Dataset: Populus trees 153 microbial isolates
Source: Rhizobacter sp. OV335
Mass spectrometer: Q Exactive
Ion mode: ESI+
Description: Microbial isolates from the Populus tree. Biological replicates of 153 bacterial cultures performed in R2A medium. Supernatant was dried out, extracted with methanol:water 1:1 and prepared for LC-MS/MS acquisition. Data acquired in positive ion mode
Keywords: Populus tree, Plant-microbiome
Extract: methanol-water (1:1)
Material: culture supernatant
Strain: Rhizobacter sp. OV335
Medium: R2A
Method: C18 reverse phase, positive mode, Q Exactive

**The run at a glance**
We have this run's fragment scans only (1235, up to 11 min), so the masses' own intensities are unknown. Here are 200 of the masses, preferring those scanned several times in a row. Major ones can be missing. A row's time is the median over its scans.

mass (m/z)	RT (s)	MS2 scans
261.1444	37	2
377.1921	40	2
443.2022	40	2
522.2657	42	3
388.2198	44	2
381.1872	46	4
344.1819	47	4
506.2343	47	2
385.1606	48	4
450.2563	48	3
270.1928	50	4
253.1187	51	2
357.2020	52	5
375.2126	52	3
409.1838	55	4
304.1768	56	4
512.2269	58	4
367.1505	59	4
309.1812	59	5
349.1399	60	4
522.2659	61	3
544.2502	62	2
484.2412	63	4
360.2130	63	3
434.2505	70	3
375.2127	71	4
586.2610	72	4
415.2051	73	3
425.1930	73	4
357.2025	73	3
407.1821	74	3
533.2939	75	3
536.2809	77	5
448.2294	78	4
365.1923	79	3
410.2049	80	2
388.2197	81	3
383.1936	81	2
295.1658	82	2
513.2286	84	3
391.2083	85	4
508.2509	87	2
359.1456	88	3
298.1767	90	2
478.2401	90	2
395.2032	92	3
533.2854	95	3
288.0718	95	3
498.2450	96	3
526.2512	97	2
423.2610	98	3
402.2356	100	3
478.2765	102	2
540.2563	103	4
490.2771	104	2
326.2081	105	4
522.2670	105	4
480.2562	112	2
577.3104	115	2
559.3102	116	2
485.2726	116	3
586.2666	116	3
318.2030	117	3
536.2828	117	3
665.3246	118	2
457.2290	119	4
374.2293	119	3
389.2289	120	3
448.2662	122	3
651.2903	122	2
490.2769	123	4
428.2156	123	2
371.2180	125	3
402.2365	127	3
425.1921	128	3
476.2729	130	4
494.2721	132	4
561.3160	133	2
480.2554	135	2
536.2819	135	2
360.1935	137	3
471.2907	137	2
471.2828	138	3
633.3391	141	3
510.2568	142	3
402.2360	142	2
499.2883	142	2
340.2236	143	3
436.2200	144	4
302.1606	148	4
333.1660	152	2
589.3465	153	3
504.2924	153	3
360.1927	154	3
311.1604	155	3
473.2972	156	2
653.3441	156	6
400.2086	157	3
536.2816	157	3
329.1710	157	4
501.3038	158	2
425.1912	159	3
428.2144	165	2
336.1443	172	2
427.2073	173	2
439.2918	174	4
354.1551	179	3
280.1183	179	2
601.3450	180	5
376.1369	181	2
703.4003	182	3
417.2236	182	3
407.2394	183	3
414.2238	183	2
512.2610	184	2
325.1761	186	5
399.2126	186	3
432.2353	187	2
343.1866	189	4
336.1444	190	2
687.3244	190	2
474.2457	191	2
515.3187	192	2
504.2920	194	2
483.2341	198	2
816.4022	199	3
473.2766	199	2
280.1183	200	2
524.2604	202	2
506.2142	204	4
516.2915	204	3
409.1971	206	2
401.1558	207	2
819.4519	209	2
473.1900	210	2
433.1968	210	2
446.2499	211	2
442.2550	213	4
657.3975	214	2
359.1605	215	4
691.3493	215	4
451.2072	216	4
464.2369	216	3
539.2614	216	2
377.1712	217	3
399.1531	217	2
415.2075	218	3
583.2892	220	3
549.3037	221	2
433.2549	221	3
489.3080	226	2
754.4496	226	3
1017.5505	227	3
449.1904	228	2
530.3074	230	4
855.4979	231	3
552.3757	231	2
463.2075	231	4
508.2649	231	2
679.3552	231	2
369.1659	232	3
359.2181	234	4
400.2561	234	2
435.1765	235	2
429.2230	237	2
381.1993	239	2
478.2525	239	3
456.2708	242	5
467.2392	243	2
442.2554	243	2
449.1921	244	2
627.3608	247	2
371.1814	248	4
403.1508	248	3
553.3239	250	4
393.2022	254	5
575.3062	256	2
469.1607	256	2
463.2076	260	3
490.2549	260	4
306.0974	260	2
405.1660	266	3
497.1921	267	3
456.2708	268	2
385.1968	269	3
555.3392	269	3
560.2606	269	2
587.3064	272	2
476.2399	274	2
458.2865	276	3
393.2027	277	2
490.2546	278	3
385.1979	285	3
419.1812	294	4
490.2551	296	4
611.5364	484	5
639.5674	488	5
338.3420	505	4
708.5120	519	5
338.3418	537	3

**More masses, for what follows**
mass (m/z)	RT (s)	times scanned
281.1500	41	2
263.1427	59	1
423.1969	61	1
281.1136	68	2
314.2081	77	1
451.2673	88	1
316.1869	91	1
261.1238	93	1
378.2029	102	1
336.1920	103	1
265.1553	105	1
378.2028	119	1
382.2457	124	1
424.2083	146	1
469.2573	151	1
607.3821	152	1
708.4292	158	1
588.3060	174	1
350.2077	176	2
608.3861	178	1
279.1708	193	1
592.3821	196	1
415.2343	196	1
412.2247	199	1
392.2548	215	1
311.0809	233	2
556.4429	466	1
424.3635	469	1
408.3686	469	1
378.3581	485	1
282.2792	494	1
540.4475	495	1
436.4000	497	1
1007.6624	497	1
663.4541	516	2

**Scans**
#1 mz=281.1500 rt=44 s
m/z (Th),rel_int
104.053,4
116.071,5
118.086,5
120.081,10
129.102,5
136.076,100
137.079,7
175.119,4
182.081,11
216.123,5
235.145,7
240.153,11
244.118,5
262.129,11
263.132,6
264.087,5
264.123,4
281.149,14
[M+H]+ of C14H20N2O4. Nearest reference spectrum Tyrosyl-Valine, CC(C)C(NC(=O)C(N)Cc1ccc(O)cc1)C(=O)O; the fit is partial, so an isomer is as likely.

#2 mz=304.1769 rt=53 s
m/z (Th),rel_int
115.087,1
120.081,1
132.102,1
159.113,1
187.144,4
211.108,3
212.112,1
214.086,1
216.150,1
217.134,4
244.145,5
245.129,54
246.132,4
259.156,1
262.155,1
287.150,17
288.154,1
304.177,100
Losses from the precursor: NH3 to 287.150. [M+H]+ of C15H21N5O2; a weak lead is N=C(N)NCCCC1NC(=O)C(Cc2ccccc2)NC1=O or something close to it. (p = 0.65)

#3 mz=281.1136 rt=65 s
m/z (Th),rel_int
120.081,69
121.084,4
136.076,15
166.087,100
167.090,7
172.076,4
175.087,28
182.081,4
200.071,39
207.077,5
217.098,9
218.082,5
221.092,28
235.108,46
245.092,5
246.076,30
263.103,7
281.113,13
Fragment formulas: 246.076 C13H12NO4+, 235.108 C12H15N2O3+, 221.092 C11H13N2O3+, 200.071 C12H10NO2+, 175.087 C10H11N2O+, 166.087 C9H12NO2+. C13H16N2O5, seen as [M+H]+. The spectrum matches Asp-Phe, NC(CC(=O)O)C(=O)NC(Cc1ccccc1)C(=O)O (MSI level 2). Class: Organic acids and derivatives / Carboxylic acids and derivatives.

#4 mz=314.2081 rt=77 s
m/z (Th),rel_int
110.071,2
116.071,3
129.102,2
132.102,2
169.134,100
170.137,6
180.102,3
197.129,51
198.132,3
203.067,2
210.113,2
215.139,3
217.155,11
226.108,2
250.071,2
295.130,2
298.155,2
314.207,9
Likely Pro-Val-Val, CC(C)C(NC(=O)C(NC(=O)C1CCCN1)C(C)C)C(=O)O or a close isomer (C15H27N3O4, [M+H]+). (p = 0.78) Likely class: Polypeptides.

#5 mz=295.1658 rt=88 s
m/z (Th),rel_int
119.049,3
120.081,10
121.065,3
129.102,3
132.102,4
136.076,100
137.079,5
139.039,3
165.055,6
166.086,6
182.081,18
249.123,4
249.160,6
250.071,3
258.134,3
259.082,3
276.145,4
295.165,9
[M+H]+ of C15H22N2O4. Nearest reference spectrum H-Tyr-Leu-OH, CC(C)CC(NC(=O)C(N)Cc1ccc(O)cc1)C(=O)O; the fit is partial, so an isomer is as likely. The spectrum does not separate it from H-Tyr-Ile-OH (CCC(C)C(NC(=O)C(N)Cc1ccc(O)cc1)C(=O)O).

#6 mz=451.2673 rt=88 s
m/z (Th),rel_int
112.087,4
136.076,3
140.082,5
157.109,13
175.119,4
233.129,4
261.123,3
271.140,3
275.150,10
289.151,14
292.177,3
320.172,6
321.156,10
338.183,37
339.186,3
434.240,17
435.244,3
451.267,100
Losses from the precursor: NH3 to 434.240. [M+H]+ of C21H34N6O5; a weak lead is Arg-Tyr-Ile, CCC(C)C(NC(=O)C(Cc1ccc(O)cc1)NC(=O)C(N)CCCN=C(N)N)C(=O)O or something close to it. (p = 0.52). Likely class: Polypeptides.
Candidates for C21H34N6O5 [M+H]+, with the chance of each: Arg-Tyr-Ile, CCC(C)C(NC(=O)C(Cc1ccc(O)cc1)NC(=O)C(N)CCCN=C(N)N)C(=O)O, p=5%; Arg-Tyr-Leu, CC(C)CC(NC(=O)C(Cc1ccc(O)cc1)NC(=O)C(N)CCCN=C(N)N)C(=O)O, p=5%; none of these, p=90%

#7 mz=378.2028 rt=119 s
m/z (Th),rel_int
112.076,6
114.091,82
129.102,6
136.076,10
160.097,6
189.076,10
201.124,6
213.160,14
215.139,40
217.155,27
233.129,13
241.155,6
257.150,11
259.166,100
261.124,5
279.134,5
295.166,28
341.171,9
[M+H]+ of C19H27N3O5; a weak lead is Tyr-Pro-Val, CC(C)C(NC(=O)C1CCCN1C(=O)C(N)Cc1ccc(O)cc1)C(=O)O or something close to it. (p = 0.50)

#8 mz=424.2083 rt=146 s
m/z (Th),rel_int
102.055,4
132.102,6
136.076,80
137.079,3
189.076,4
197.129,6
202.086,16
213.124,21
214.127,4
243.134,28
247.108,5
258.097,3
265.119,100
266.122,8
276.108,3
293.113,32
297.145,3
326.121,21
[M+H]+ of C20H29N3O7; a weak lead is Tyr-Leu-Glu, CC(C)CC(NC(=O)C(N)Cc1ccc(O)cc1)C(=O)NC(CCC(=O)O)C(=O)O or something close to it. (p = 0.51)

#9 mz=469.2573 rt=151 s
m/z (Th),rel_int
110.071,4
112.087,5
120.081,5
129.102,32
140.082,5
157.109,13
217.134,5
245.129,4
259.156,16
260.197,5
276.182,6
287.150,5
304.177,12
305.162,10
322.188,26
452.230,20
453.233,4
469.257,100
Losses from the precursor: NH3 to 452.230. Peaks explained: 452.230 C24H30N5O4+, 322.188 C15H24N5O3+, 259.156 C14H19N4O+, 157.109 C6H13N4O+. [M+H]+ of C24H32N6O4; a weak lead is Arg-Phe-Phe, NC(N)=NCCCC(N)C(=O)NC(Cc1ccccc1)C(=O)NC(Cc1ccccc1)C(=O)O or something close to it. (p = 0.52). Likely class: Polypeptides.
Candidates for C24H32N6O4 [M+H]+, with the chance of each: Arg-Phe-Phe, NC(N)=NCCCC(N)C(=O)NC(Cc1ccccc1)C(=O)NC(Cc1ccccc1)C(=O)O, p=39%; Phe-Arg-Phe, NC(N)=NCCCC(NC(=O)C(N)Cc1ccccc1)C(=O)NC(Cc1ccccc1)C(=O)O, p=5%; none of these, p=56%

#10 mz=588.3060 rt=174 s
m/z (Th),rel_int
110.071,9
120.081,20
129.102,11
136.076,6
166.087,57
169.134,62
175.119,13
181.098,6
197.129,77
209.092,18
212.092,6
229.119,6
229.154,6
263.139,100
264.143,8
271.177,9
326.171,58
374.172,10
Likely CC(C)C(NC(=O)C1CCCN1)C(=O)NC(CCC(=O)O)C(=O)N1CCCC1C(=O)NC(Cc1ccccc1)C(=O)O or a close isomer (C29H41N5O8, [M+H]+). (p = 0.78) Likely class: Polypeptides.

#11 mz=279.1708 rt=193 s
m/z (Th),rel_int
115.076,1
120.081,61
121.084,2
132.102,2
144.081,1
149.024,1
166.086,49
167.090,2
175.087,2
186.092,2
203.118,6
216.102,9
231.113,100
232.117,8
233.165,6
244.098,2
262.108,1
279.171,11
[M+H]+ of C15H22N2O3; a weak lead is H-Leu-Phe-OH, CC(C)CC(N)C(=O)NC(Cc1ccccc1)C(=O)O or something close to it. (p = 0.60)

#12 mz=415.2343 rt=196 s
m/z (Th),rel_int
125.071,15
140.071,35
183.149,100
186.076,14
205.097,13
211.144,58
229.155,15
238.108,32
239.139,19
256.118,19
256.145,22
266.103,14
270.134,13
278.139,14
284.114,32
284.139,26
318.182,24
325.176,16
[M+H]+ of C22H30N4O4; a weak lead is CC(C)CC(NC(=O)C1CCCN1)C(=O)NC(Cc1c[nH]c2ccccc12)C(=O)O or something close to it. (p = 0.51)

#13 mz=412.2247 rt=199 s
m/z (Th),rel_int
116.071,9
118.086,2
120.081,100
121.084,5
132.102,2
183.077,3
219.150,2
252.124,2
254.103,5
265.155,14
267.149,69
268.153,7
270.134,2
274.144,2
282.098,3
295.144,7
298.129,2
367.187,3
Likely Phe-Phe-Val, CC(C)C(NC(=O)C(Cc1ccccc1)NC(=O)C(N)Cc1ccccc1)C(=O)O or a close isomer (C23H29N3O4, [M+H]+). (p = 0.72) Likely class: Carboxylic acids and derivatives.

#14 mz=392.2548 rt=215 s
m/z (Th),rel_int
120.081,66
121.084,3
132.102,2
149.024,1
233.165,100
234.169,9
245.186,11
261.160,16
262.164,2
[M+H]+ of C21H33N3O4; a weak lead is Phe-Leu-Leu, CC(C)CC(NC(=O)C(CC(C)C)NC(=O)C(N)Cc1ccccc1)C(=O)O or something close to it. (p = 0.53). Likely class: Polypeptides.
Candidates for C21H33N3O4 [M+H]+, with the chance of each: Phe-Leu-Leu, CC(C)CC(NC(=O)C(CC(C)C)NC(=O)C(N)Cc1ccccc1)C(=O)O, p=34%; Phe-Leu-Ile, CCC(C)C(NC(=O)C(CC(C)C)NC(=O)C(N)Cc1ccccc1)C(=O)O, p=14%; Phe-Ile-Leu, CCC(C)C(NC(=O)C(N)Cc1ccccc1)C(=O)NC(CC(C)C)C(=O)O, p=8%; Phe-Ile-Ile, CCC(C)C(NC(=O)C(NC(=O)C(N)Cc1ccccc1)C(C)CC)C(=O)O, p=5%; none of these, p=39%

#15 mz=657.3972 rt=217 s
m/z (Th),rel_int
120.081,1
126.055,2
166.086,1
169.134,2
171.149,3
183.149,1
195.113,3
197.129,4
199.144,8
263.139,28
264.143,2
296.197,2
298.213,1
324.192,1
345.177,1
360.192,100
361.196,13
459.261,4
Likely CC(C)C(N)C(=O)NC(C(=O)NC(C(=O)N1CCCC1C(=O)N1CCCC1C(=O)NC(Cc1ccccc1)C(=O)O)C(C)C)C(C)C or a close isomer (C34H52N6O7, [M+H]+). (p = 0.72) Likely class: Polypeptides.

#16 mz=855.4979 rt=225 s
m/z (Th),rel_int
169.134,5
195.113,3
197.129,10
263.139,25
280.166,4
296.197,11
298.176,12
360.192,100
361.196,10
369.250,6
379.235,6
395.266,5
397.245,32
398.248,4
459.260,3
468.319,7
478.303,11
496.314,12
Assigned product ions: 298.176 C14H24N3O4+, 296.197 C15H26N3O3+, 263.139 C14H19N2O3+, 197.129 C10H17N2O2+, 169.134 C9H17N2O+. [M+H]+ of C43H66N8O10; a weak lead is CC(C)C(NC(=O)C(NC(=O)C1CCCN1C(=O)C(N)C(C)O)C(C)C)C(=O)NC(C(=O)N1CCCC1C(=O)N1CCCC1C(=O)NC(Cc1ccccc1)C(=O)O)C(C)C or something close to it. (p = 0.63) Likely class: Polypeptides.

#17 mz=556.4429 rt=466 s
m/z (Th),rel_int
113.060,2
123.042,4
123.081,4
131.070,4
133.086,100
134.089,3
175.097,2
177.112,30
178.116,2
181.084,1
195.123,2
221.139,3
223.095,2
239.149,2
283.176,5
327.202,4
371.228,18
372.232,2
[M+NH4]+ of C28H58O9; a weak lead is Octaethylene glycol monododecyl ether, CCCCCCCCCCCCOCCOCCOCCOCCOCCOCCOCCOCCO or something close to it. (p = 0.68) Likely class: Organooxygen compounds.

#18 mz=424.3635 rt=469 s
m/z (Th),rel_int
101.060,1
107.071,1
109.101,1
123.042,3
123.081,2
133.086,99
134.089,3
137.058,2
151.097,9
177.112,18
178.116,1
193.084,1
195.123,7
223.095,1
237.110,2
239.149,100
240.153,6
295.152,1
Likely Laureth-5, CCCCCCCCCCCCOCCOCCOCCOCCOCCO or a close isomer (C22H46O6, [M+NH4]+). (p = 0.79). Likely class: Organooxygen compounds.
Candidates for C22H46O6 [M+NH4]+, with the chance of each: Laureth-5, CCCCCCCCCCCCOCCOCCOCCOCCOCCO, p=44%; CCCCCCCCCCC(C)OCCOCCOCCOCCOCCO, p=17%; CCCCCCCCCC(CC)OCCOCCOCCOCCOCCO, p=4%; CCCCCCCC(CCCC)OCCOCCOCCOCCOCCO, p=3%; none of these, p=32%

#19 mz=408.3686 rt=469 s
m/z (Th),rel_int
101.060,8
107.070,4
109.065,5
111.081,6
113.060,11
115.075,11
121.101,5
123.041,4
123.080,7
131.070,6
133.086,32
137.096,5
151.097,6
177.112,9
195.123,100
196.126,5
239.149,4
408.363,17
Peaks explained: 195.123 C8H19O5+, 115.075 C6H11O2+, 113.060 C6H9O2+. [M+NH4]+ of C22H46O5; a weak lead is 2-[2-[2-(2-tetradecoxyethoxy)ethoxy]ethoxy]ethanol, CCCCCCCCCCCCCCOCCOCCOCCOCCO or something close to it. (p = 0.68)

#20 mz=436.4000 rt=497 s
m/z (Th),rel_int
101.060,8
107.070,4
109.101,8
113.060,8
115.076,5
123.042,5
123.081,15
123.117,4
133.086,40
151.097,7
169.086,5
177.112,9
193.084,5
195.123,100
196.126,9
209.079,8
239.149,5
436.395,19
[M+NH4]+ of C24H50O5; a weak lead is 2-[2-[2-(2-hexadecoxyethoxy)ethoxy]ethoxy]ethanol, CCCCCCCCCCCCCCCCOCCOCCOCCOCCO or something close to it. (p = 0.69)

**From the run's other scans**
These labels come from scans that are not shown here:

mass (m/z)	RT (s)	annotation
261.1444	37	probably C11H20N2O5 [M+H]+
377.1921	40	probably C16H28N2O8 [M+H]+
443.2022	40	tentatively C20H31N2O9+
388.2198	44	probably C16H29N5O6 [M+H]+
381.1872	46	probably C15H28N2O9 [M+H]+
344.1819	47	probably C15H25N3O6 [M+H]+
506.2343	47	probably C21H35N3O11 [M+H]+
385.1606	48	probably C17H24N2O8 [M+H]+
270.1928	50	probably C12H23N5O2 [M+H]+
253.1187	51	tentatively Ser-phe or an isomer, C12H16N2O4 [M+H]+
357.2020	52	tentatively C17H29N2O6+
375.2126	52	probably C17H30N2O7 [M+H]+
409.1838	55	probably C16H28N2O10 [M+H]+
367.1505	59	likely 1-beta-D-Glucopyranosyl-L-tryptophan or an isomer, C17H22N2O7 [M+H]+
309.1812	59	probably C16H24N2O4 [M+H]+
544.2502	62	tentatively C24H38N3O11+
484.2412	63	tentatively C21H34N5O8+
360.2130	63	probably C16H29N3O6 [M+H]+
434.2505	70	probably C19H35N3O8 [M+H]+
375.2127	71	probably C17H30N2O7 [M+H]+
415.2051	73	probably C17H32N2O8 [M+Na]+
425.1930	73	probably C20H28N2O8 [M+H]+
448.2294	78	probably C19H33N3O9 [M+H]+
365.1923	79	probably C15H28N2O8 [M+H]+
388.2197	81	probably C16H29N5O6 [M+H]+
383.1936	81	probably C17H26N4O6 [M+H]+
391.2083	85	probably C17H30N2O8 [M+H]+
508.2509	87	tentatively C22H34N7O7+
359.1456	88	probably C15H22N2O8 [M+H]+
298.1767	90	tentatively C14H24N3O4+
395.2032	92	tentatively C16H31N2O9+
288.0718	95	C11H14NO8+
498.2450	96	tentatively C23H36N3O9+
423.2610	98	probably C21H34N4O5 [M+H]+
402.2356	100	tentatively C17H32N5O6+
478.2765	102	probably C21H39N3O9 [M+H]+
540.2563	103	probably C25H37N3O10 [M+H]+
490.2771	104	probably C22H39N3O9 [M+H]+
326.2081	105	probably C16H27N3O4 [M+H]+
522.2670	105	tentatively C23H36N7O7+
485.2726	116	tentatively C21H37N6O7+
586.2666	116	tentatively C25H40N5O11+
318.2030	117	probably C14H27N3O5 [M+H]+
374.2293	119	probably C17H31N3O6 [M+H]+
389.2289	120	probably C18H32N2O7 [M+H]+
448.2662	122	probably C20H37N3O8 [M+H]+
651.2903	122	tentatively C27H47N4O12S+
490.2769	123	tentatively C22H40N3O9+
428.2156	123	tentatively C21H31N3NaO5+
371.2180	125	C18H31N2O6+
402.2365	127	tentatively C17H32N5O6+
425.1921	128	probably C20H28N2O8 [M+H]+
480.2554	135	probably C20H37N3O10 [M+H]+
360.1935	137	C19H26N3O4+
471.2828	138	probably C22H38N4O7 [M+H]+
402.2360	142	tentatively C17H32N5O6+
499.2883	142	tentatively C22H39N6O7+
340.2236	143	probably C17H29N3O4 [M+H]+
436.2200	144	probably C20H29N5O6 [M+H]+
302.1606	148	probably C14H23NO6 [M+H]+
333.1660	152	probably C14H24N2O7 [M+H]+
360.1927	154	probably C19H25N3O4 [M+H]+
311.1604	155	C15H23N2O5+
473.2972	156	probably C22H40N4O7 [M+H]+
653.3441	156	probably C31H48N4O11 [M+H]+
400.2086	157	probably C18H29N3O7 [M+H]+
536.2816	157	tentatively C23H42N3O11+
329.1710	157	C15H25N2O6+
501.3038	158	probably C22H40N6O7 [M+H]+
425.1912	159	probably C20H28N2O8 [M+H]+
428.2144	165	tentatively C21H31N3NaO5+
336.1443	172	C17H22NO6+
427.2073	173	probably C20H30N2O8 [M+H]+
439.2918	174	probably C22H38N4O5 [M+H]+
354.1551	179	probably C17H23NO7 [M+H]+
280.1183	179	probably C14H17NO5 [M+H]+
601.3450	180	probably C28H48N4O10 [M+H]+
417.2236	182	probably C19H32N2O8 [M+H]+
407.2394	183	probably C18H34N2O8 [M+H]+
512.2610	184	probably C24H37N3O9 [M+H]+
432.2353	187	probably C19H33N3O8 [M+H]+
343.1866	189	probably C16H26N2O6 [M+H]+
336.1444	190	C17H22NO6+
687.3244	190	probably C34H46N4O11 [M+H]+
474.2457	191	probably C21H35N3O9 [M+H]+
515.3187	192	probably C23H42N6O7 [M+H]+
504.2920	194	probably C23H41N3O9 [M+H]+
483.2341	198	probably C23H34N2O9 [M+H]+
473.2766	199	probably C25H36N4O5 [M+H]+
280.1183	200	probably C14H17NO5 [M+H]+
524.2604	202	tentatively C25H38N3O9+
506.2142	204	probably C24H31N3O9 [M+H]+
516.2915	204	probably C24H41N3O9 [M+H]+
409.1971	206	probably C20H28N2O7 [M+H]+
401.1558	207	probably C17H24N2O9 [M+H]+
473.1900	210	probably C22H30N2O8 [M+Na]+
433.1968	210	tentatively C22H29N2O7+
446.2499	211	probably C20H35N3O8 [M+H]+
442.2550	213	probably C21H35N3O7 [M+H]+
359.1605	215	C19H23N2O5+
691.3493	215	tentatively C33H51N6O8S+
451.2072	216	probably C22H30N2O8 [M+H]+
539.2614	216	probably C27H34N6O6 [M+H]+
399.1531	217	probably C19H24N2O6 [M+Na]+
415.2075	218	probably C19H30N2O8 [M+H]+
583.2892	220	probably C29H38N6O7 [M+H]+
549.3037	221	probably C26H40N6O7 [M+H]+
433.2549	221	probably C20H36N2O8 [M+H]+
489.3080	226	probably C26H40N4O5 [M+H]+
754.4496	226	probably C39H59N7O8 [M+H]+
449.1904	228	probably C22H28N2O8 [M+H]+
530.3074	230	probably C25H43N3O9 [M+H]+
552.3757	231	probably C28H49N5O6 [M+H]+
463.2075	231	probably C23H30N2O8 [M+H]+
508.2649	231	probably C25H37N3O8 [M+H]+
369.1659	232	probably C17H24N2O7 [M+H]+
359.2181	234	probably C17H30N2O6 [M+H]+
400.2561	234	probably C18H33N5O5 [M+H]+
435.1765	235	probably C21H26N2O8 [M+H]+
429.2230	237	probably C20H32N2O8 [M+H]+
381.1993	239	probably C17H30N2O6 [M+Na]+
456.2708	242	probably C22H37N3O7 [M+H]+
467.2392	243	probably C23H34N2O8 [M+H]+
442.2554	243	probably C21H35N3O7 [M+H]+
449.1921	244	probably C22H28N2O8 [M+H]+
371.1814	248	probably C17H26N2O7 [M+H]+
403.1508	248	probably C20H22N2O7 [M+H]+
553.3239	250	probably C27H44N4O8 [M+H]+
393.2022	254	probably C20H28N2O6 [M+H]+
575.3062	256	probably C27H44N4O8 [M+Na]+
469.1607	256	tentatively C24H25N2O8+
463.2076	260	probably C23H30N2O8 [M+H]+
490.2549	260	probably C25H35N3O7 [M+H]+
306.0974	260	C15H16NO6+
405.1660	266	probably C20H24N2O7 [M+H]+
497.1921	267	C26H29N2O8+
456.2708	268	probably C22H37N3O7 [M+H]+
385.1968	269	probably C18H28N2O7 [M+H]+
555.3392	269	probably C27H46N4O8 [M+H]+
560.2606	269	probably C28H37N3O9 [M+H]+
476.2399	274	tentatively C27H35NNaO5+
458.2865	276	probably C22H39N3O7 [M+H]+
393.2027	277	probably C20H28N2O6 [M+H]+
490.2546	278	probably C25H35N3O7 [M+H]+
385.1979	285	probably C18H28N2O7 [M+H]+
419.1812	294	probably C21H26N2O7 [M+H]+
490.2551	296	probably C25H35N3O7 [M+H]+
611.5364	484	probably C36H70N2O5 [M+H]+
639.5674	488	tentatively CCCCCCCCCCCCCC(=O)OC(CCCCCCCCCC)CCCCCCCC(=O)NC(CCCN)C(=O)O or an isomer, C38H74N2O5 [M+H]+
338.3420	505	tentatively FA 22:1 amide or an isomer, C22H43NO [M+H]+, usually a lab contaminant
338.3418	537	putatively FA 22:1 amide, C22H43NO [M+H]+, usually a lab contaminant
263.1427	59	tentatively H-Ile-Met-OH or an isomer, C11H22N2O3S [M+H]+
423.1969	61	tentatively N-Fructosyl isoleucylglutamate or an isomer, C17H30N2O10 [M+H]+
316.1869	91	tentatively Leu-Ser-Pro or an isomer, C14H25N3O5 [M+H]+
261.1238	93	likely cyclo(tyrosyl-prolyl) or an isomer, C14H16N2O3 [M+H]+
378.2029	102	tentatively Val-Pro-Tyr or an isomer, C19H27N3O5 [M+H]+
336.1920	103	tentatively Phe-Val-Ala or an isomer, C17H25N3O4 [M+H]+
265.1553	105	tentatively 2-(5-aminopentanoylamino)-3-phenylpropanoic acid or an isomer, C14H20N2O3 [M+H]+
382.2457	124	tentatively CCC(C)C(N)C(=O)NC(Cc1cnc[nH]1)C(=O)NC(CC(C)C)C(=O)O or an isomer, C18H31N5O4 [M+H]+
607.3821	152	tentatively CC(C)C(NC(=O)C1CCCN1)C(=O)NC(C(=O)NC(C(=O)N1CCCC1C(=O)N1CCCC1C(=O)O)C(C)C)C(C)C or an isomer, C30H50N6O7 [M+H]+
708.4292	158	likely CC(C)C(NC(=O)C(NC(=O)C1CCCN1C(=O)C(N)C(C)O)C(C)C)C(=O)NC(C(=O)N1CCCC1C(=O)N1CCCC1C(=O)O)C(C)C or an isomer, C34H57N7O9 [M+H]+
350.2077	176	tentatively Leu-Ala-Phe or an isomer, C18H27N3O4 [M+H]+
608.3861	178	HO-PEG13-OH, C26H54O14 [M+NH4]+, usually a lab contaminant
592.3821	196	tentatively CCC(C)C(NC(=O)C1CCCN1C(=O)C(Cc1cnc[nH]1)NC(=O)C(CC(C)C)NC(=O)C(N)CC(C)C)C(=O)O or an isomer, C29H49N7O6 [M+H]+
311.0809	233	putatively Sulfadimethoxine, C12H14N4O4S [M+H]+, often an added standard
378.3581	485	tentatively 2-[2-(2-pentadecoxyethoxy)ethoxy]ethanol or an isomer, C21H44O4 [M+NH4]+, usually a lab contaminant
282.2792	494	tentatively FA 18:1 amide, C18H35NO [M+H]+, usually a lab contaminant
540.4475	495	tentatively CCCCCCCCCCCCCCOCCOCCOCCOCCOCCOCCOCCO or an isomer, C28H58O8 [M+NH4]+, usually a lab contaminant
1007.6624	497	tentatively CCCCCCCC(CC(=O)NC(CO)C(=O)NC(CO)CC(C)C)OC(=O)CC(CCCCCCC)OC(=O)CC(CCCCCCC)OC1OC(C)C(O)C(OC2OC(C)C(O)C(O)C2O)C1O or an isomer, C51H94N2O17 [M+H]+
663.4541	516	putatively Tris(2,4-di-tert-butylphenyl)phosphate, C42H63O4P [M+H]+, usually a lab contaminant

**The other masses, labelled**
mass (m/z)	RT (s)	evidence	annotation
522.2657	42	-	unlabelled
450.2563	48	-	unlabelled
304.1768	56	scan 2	tentatively N=C(N)NCCCC1NC(=O)C(Cc2ccccc2)NC1=O or an isomer, C15H21N5O2 [M+H]+
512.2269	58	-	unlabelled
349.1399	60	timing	probably [M+H-H2O]+ of the molecule that gives 367.1505 (likely 1-beta-D-Glucopyranosyl-L-tryptophan or an isomer)
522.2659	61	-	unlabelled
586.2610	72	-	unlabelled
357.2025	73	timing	probably [M+H-H2O]+ of the molecule that gives 375.2127 (C17H30N2O7)
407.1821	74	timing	probably [M+H-H2O]+ of the molecule that gives 425.1930 (C20H28N2O8)
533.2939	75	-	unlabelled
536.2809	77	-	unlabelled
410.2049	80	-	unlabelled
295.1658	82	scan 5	tentatively H-Tyr-Leu-OH or an isomer, C15H22N2O4 [M+H]+
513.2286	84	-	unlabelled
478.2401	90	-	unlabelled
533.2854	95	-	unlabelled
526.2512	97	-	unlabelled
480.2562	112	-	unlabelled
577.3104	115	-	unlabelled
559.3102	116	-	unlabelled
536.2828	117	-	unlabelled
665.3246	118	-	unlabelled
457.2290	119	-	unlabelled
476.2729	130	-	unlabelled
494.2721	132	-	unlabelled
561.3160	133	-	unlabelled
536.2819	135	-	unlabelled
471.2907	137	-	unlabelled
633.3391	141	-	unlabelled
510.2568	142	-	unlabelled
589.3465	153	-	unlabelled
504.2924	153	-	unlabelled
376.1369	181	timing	probably [M+Na]+ of the molecule that gives 354.1551 (C17H23NO7)
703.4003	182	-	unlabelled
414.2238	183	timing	probably [M+H-H2O]+ of the molecule that gives 432.2353 (C19H33N3O8)
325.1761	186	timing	probably [M+H-H2O]+ of the molecule that gives 343.1866 (C16H26N2O6)
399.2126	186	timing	probably [M+H-H2O]+ of the molecule that gives 417.2236 (C19H32N2O8)
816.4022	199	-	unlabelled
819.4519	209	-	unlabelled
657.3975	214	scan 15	likely CC(C)C(N)C(=O)NC(C(=O)NC(C(=O)N1CCCC1C(=O)N1CCCC1C(=O)NC(Cc1ccccc1)C(=O)O)C(C)C)C(C)C or an isomer, C34H52N6O7 [M+H]+
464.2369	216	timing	probably [M+Na]+ of the molecule that gives 442.2550 (C21H35N3O7)
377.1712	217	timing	probably [M+H]+ of the molecule that gives 399.1531 (C19H24N2O6)
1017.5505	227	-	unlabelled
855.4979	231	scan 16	tentatively CC(C)C(NC(=O)C(NC(=O)C1CCCN1C(=O)C(N)C(C)O)C(C)C)C(=O)NC(C(=O)N1CCCC1C(=O)N1CCCC1C(=O)NC(Cc1ccccc1)C(=O)O)C(C)C or an isomer, C43H66N8O10 [M+H]+
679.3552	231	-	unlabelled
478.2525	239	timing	probably [M+Na]+ of the molecule that gives 456.2708 (C22H37N3O7)
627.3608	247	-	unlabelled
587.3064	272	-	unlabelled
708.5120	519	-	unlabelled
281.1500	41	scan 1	tentatively Tyrosyl-Valine or an isomer, C14H20N2O4 [M+H]+
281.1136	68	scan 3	putatively Asp-Phe, C13H16N2O5 [M+H]+
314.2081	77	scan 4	likely Pro-Val-Val or an isomer, C15H27N3O4 [M+H]+
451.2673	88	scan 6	tentatively Arg-Tyr-Ile or an isomer, C21H34N6O5 [M+H]+
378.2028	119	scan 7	tentatively Tyr-Pro-Val or an isomer, C19H27N3O5 [M+H]+
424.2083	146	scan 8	tentatively Tyr-Leu-Glu or an isomer, C20H29N3O7 [M+H]+
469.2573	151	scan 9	tentatively Arg-Phe-Phe or an isomer, C24H32N6O4 [M+H]+
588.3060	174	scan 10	likely CC(C)C(NC(=O)C1CCCN1)C(=O)NC(CCC(=O)O)C(=O)N1CCCC1C(=O)NC(Cc1ccccc1)C(=O)O or an isomer, C29H41N5O8 [M+H]+
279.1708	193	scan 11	tentatively H-Leu-Phe-OH or an isomer, C15H22N2O3 [M+H]+
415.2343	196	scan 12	tentatively CC(C)CC(NC(=O)C1CCCN1)C(=O)NC(Cc1c[nH]c2ccccc12)C(=O)O or an isomer, C22H30N4O4 [M+H]+
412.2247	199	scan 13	likely Phe-Phe-Val or an isomer, C23H29N3O4 [M+H]+
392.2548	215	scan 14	tentatively Phe-Leu-Leu or an isomer, C21H33N3O4 [M+H]+
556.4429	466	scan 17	tentatively Octaethylene glycol monododecyl ether or an isomer, C28H58O9 [M+NH4]+, usually a lab contaminant
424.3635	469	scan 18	likely Laureth-5 or an isomer, C22H46O6 [M+NH4]+, usually a lab contaminant
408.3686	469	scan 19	tentatively 2-[2-[2-(2-tetradecoxyethoxy)ethoxy]ethoxy]ethanol or an isomer, C22H46O5 [M+NH4]+, usually a lab contaminant
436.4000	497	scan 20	tentatively 2-[2-[2-(2-hexadecoxyethoxy)ethoxy]ethoxy]ethanol or an isomer, C24H50O5 [M+NH4]+, usually a lab contaminant

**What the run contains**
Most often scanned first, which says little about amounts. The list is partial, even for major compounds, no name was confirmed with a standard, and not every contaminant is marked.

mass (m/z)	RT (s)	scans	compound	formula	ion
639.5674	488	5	tentatively CCCCCCCCCCCCCC(=O)OC(CCCCCCCCCC)CCCCCCCC(=O)NC(CCCN)C(=O)O or an isomer	C38H74N2O5	[M+H]+
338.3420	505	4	tentatively FA 22:1 amide or an isomer, usually a lab contaminant	C22H43NO	[M+H]+
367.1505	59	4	likely 1-beta-D-Glucopyranosyl-L-tryptophan or an isomer	C17H22N2O7	[M+H]+
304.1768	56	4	tentatively N=C(N)NCCCC1NC(=O)C(Cc2ccccc2)NC1=O or an isomer	C15H21N5O2	[M+H]+
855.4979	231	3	tentatively CC(C)C(NC(=O)C(NC(=O)C1CCCN1C(=O)C(N)C(C)O)C(C)C)C(=O)NC(C(=O)N1CCCC1C(=O)N1CCCC1C(=O)NC(Cc1ccccc1)C(=O)O)C(C)C or an isomer	C43H66N8O10	[M+H]+
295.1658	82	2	tentatively H-Tyr-Leu-OH or an isomer	C15H22N2O4	[M+H]+
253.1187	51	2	tentatively Ser-phe or an isomer	C12H16N2O4	[M+H]+
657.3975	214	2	likely CC(C)C(N)C(=O)NC(C(=O)NC(C(=O)N1CCCC1C(=O)N1CCCC1C(=O)NC(Cc1ccccc1)C(=O)O)C(C)C)C(C)C or an isomer	C34H52N6O7	[M+H]+
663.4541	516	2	putatively Tris(2,4-di-tert-butylphenyl)phosphate, usually a lab contaminant	C42H63O4P	[M+H]+
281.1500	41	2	tentatively Tyrosyl-Valine or an isomer	C14H20N2O4	[M+H]+
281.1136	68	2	putatively Asp-Phe	C13H16N2O5	[M+H]+
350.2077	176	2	tentatively Leu-Ala-Phe or an isomer	C18H27N3O4	[M+H]+
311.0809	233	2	putatively Sulfadimethoxine, often an added standard	C12H14N4O4S	[M+H]+
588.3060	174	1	likely CC(C)C(NC(=O)C1CCCN1)C(=O)NC(CCC(=O)O)C(=O)N1CCCC1C(=O)NC(Cc1ccccc1)C(=O)O or an isomer	C29H41N5O8	[M+H]+
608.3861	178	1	HO-PEG13-OH, usually a lab contaminant	C26H54O14	[M+NH4]+
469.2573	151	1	tentatively Arg-Phe-Phe or an isomer	C24H32N6O4	[M+H]+
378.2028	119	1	tentatively Tyr-Pro-Val or an isomer	C19H27N3O5	[M+H]+
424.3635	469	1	likely Laureth-5 or an isomer, usually a lab contaminant	C22H46O6	[M+NH4]+
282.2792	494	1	tentatively FA 18:1 amide, usually a lab contaminant	C18H35NO	[M+H]+
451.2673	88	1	tentatively Arg-Tyr-Ile or an isomer	C21H34N6O5	[M+H]+
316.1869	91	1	tentatively Leu-Ser-Pro or an isomer	C14H25N3O5	[M+H]+
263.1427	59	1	tentatively H-Ile-Met-OH or an isomer	C11H22N2O3S	[M+H]+
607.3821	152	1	tentatively CC(C)C(NC(=O)C1CCCN1)C(=O)NC(C(=O)NC(C(=O)N1CCCC1C(=O)N1CCCC1C(=O)O)C(C)C)C(C)C or an isomer	C30H50N6O7	[M+H]+
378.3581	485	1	tentatively 2-[2-(2-pentadecoxyethoxy)ethoxy]ethanol or an isomer, usually a lab contaminant	C21H44O4	[M+NH4]+
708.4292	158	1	likely CC(C)C(NC(=O)C(NC(=O)C1CCCN1C(=O)C(N)C(C)O)C(C)C)C(=O)NC(C(=O)N1CCCC1C(=O)N1CCCC1C(=O)O)C(C)C or an isomer	C34H57N7O9	[M+H]+
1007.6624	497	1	tentatively CCCCCCCC(CC(=O)NC(CO)C(=O)NC(CO)CC(C)C)OC(=O)CC(CCCCCCC)OC(=O)CC(CCCCCCC)OC1OC(C)C(O)C(OC2OC(C)C(O)C(O)C2O)C1O or an isomer	C51H94N2O17	[M+H]+
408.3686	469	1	tentatively 2-[2-[2-(2-tetradecoxyethoxy)ethoxy]ethoxy]ethanol or an isomer, usually a lab contaminant	C22H46O5	[M+NH4]+
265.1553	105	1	tentatively 2-(5-aminopentanoylamino)-3-phenylpropanoic acid or an isomer	C14H20N2O3	[M+H]+
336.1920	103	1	tentatively Phe-Val-Ala or an isomer	C17H25N3O4	[M+H]+
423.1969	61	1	tentatively N-Fructosyl isoleucylglutamate or an isomer	C17H30N2O10	[M+H]+
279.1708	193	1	tentatively H-Leu-Phe-OH or an isomer	C15H22N2O3	[M+H]+
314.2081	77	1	likely Pro-Val-Val or an isomer	C15H27N3O4	[M+H]+
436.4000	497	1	tentatively 2-[2-[2-(2-hexadecoxyethoxy)ethoxy]ethoxy]ethanol or an isomer, usually a lab contaminant	C24H50O5	[M+NH4]+
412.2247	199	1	likely Phe-Phe-Val or an isomer	C23H29N3O4	[M+H]+
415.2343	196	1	tentatively CC(C)CC(NC(=O)C1CCCN1)C(=O)NC(Cc1c[nH]c2ccccc12)C(=O)O or an isomer	C22H30N4O4	[M+H]+
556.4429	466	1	tentatively Octaethylene glycol monododecyl ether or an isomer, usually a lab contaminant	C28H58O9	[M+NH4]+
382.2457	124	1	tentatively CCC(C)C(N)C(=O)NC(Cc1cnc[nH]1)C(=O)NC(CC(C)C)C(=O)O or an isomer	C18H31N5O4	[M+H]+
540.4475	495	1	tentatively CCCCCCCCCCCCCCOCCOCCOCCOCCOCCOCCOCCO or an isomer, usually a lab contaminant	C28H58O8	[M+NH4]+
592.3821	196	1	tentatively CCC(C)C(NC(=O)C1CCCN1C(=O)C(Cc1cnc[nH]1)NC(=O)C(CC(C)C)NC(=O)C(N)CC(C)C)C(=O)O or an isomer	C29H49N7O6	[M+H]+
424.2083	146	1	tentatively Tyr-Leu-Glu or an isomer	C20H29N3O7	[M+H]+
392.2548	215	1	tentatively Phe-Leu-Leu or an isomer	C21H33N3O4	[M+H]+
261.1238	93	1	likely cyclo(tyrosyl-prolyl) or an isomer	C14H16N2O3	[M+H]+
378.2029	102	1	tentatively Val-Pro-Tyr or an isomer	C19H27N3O5	[M+H]+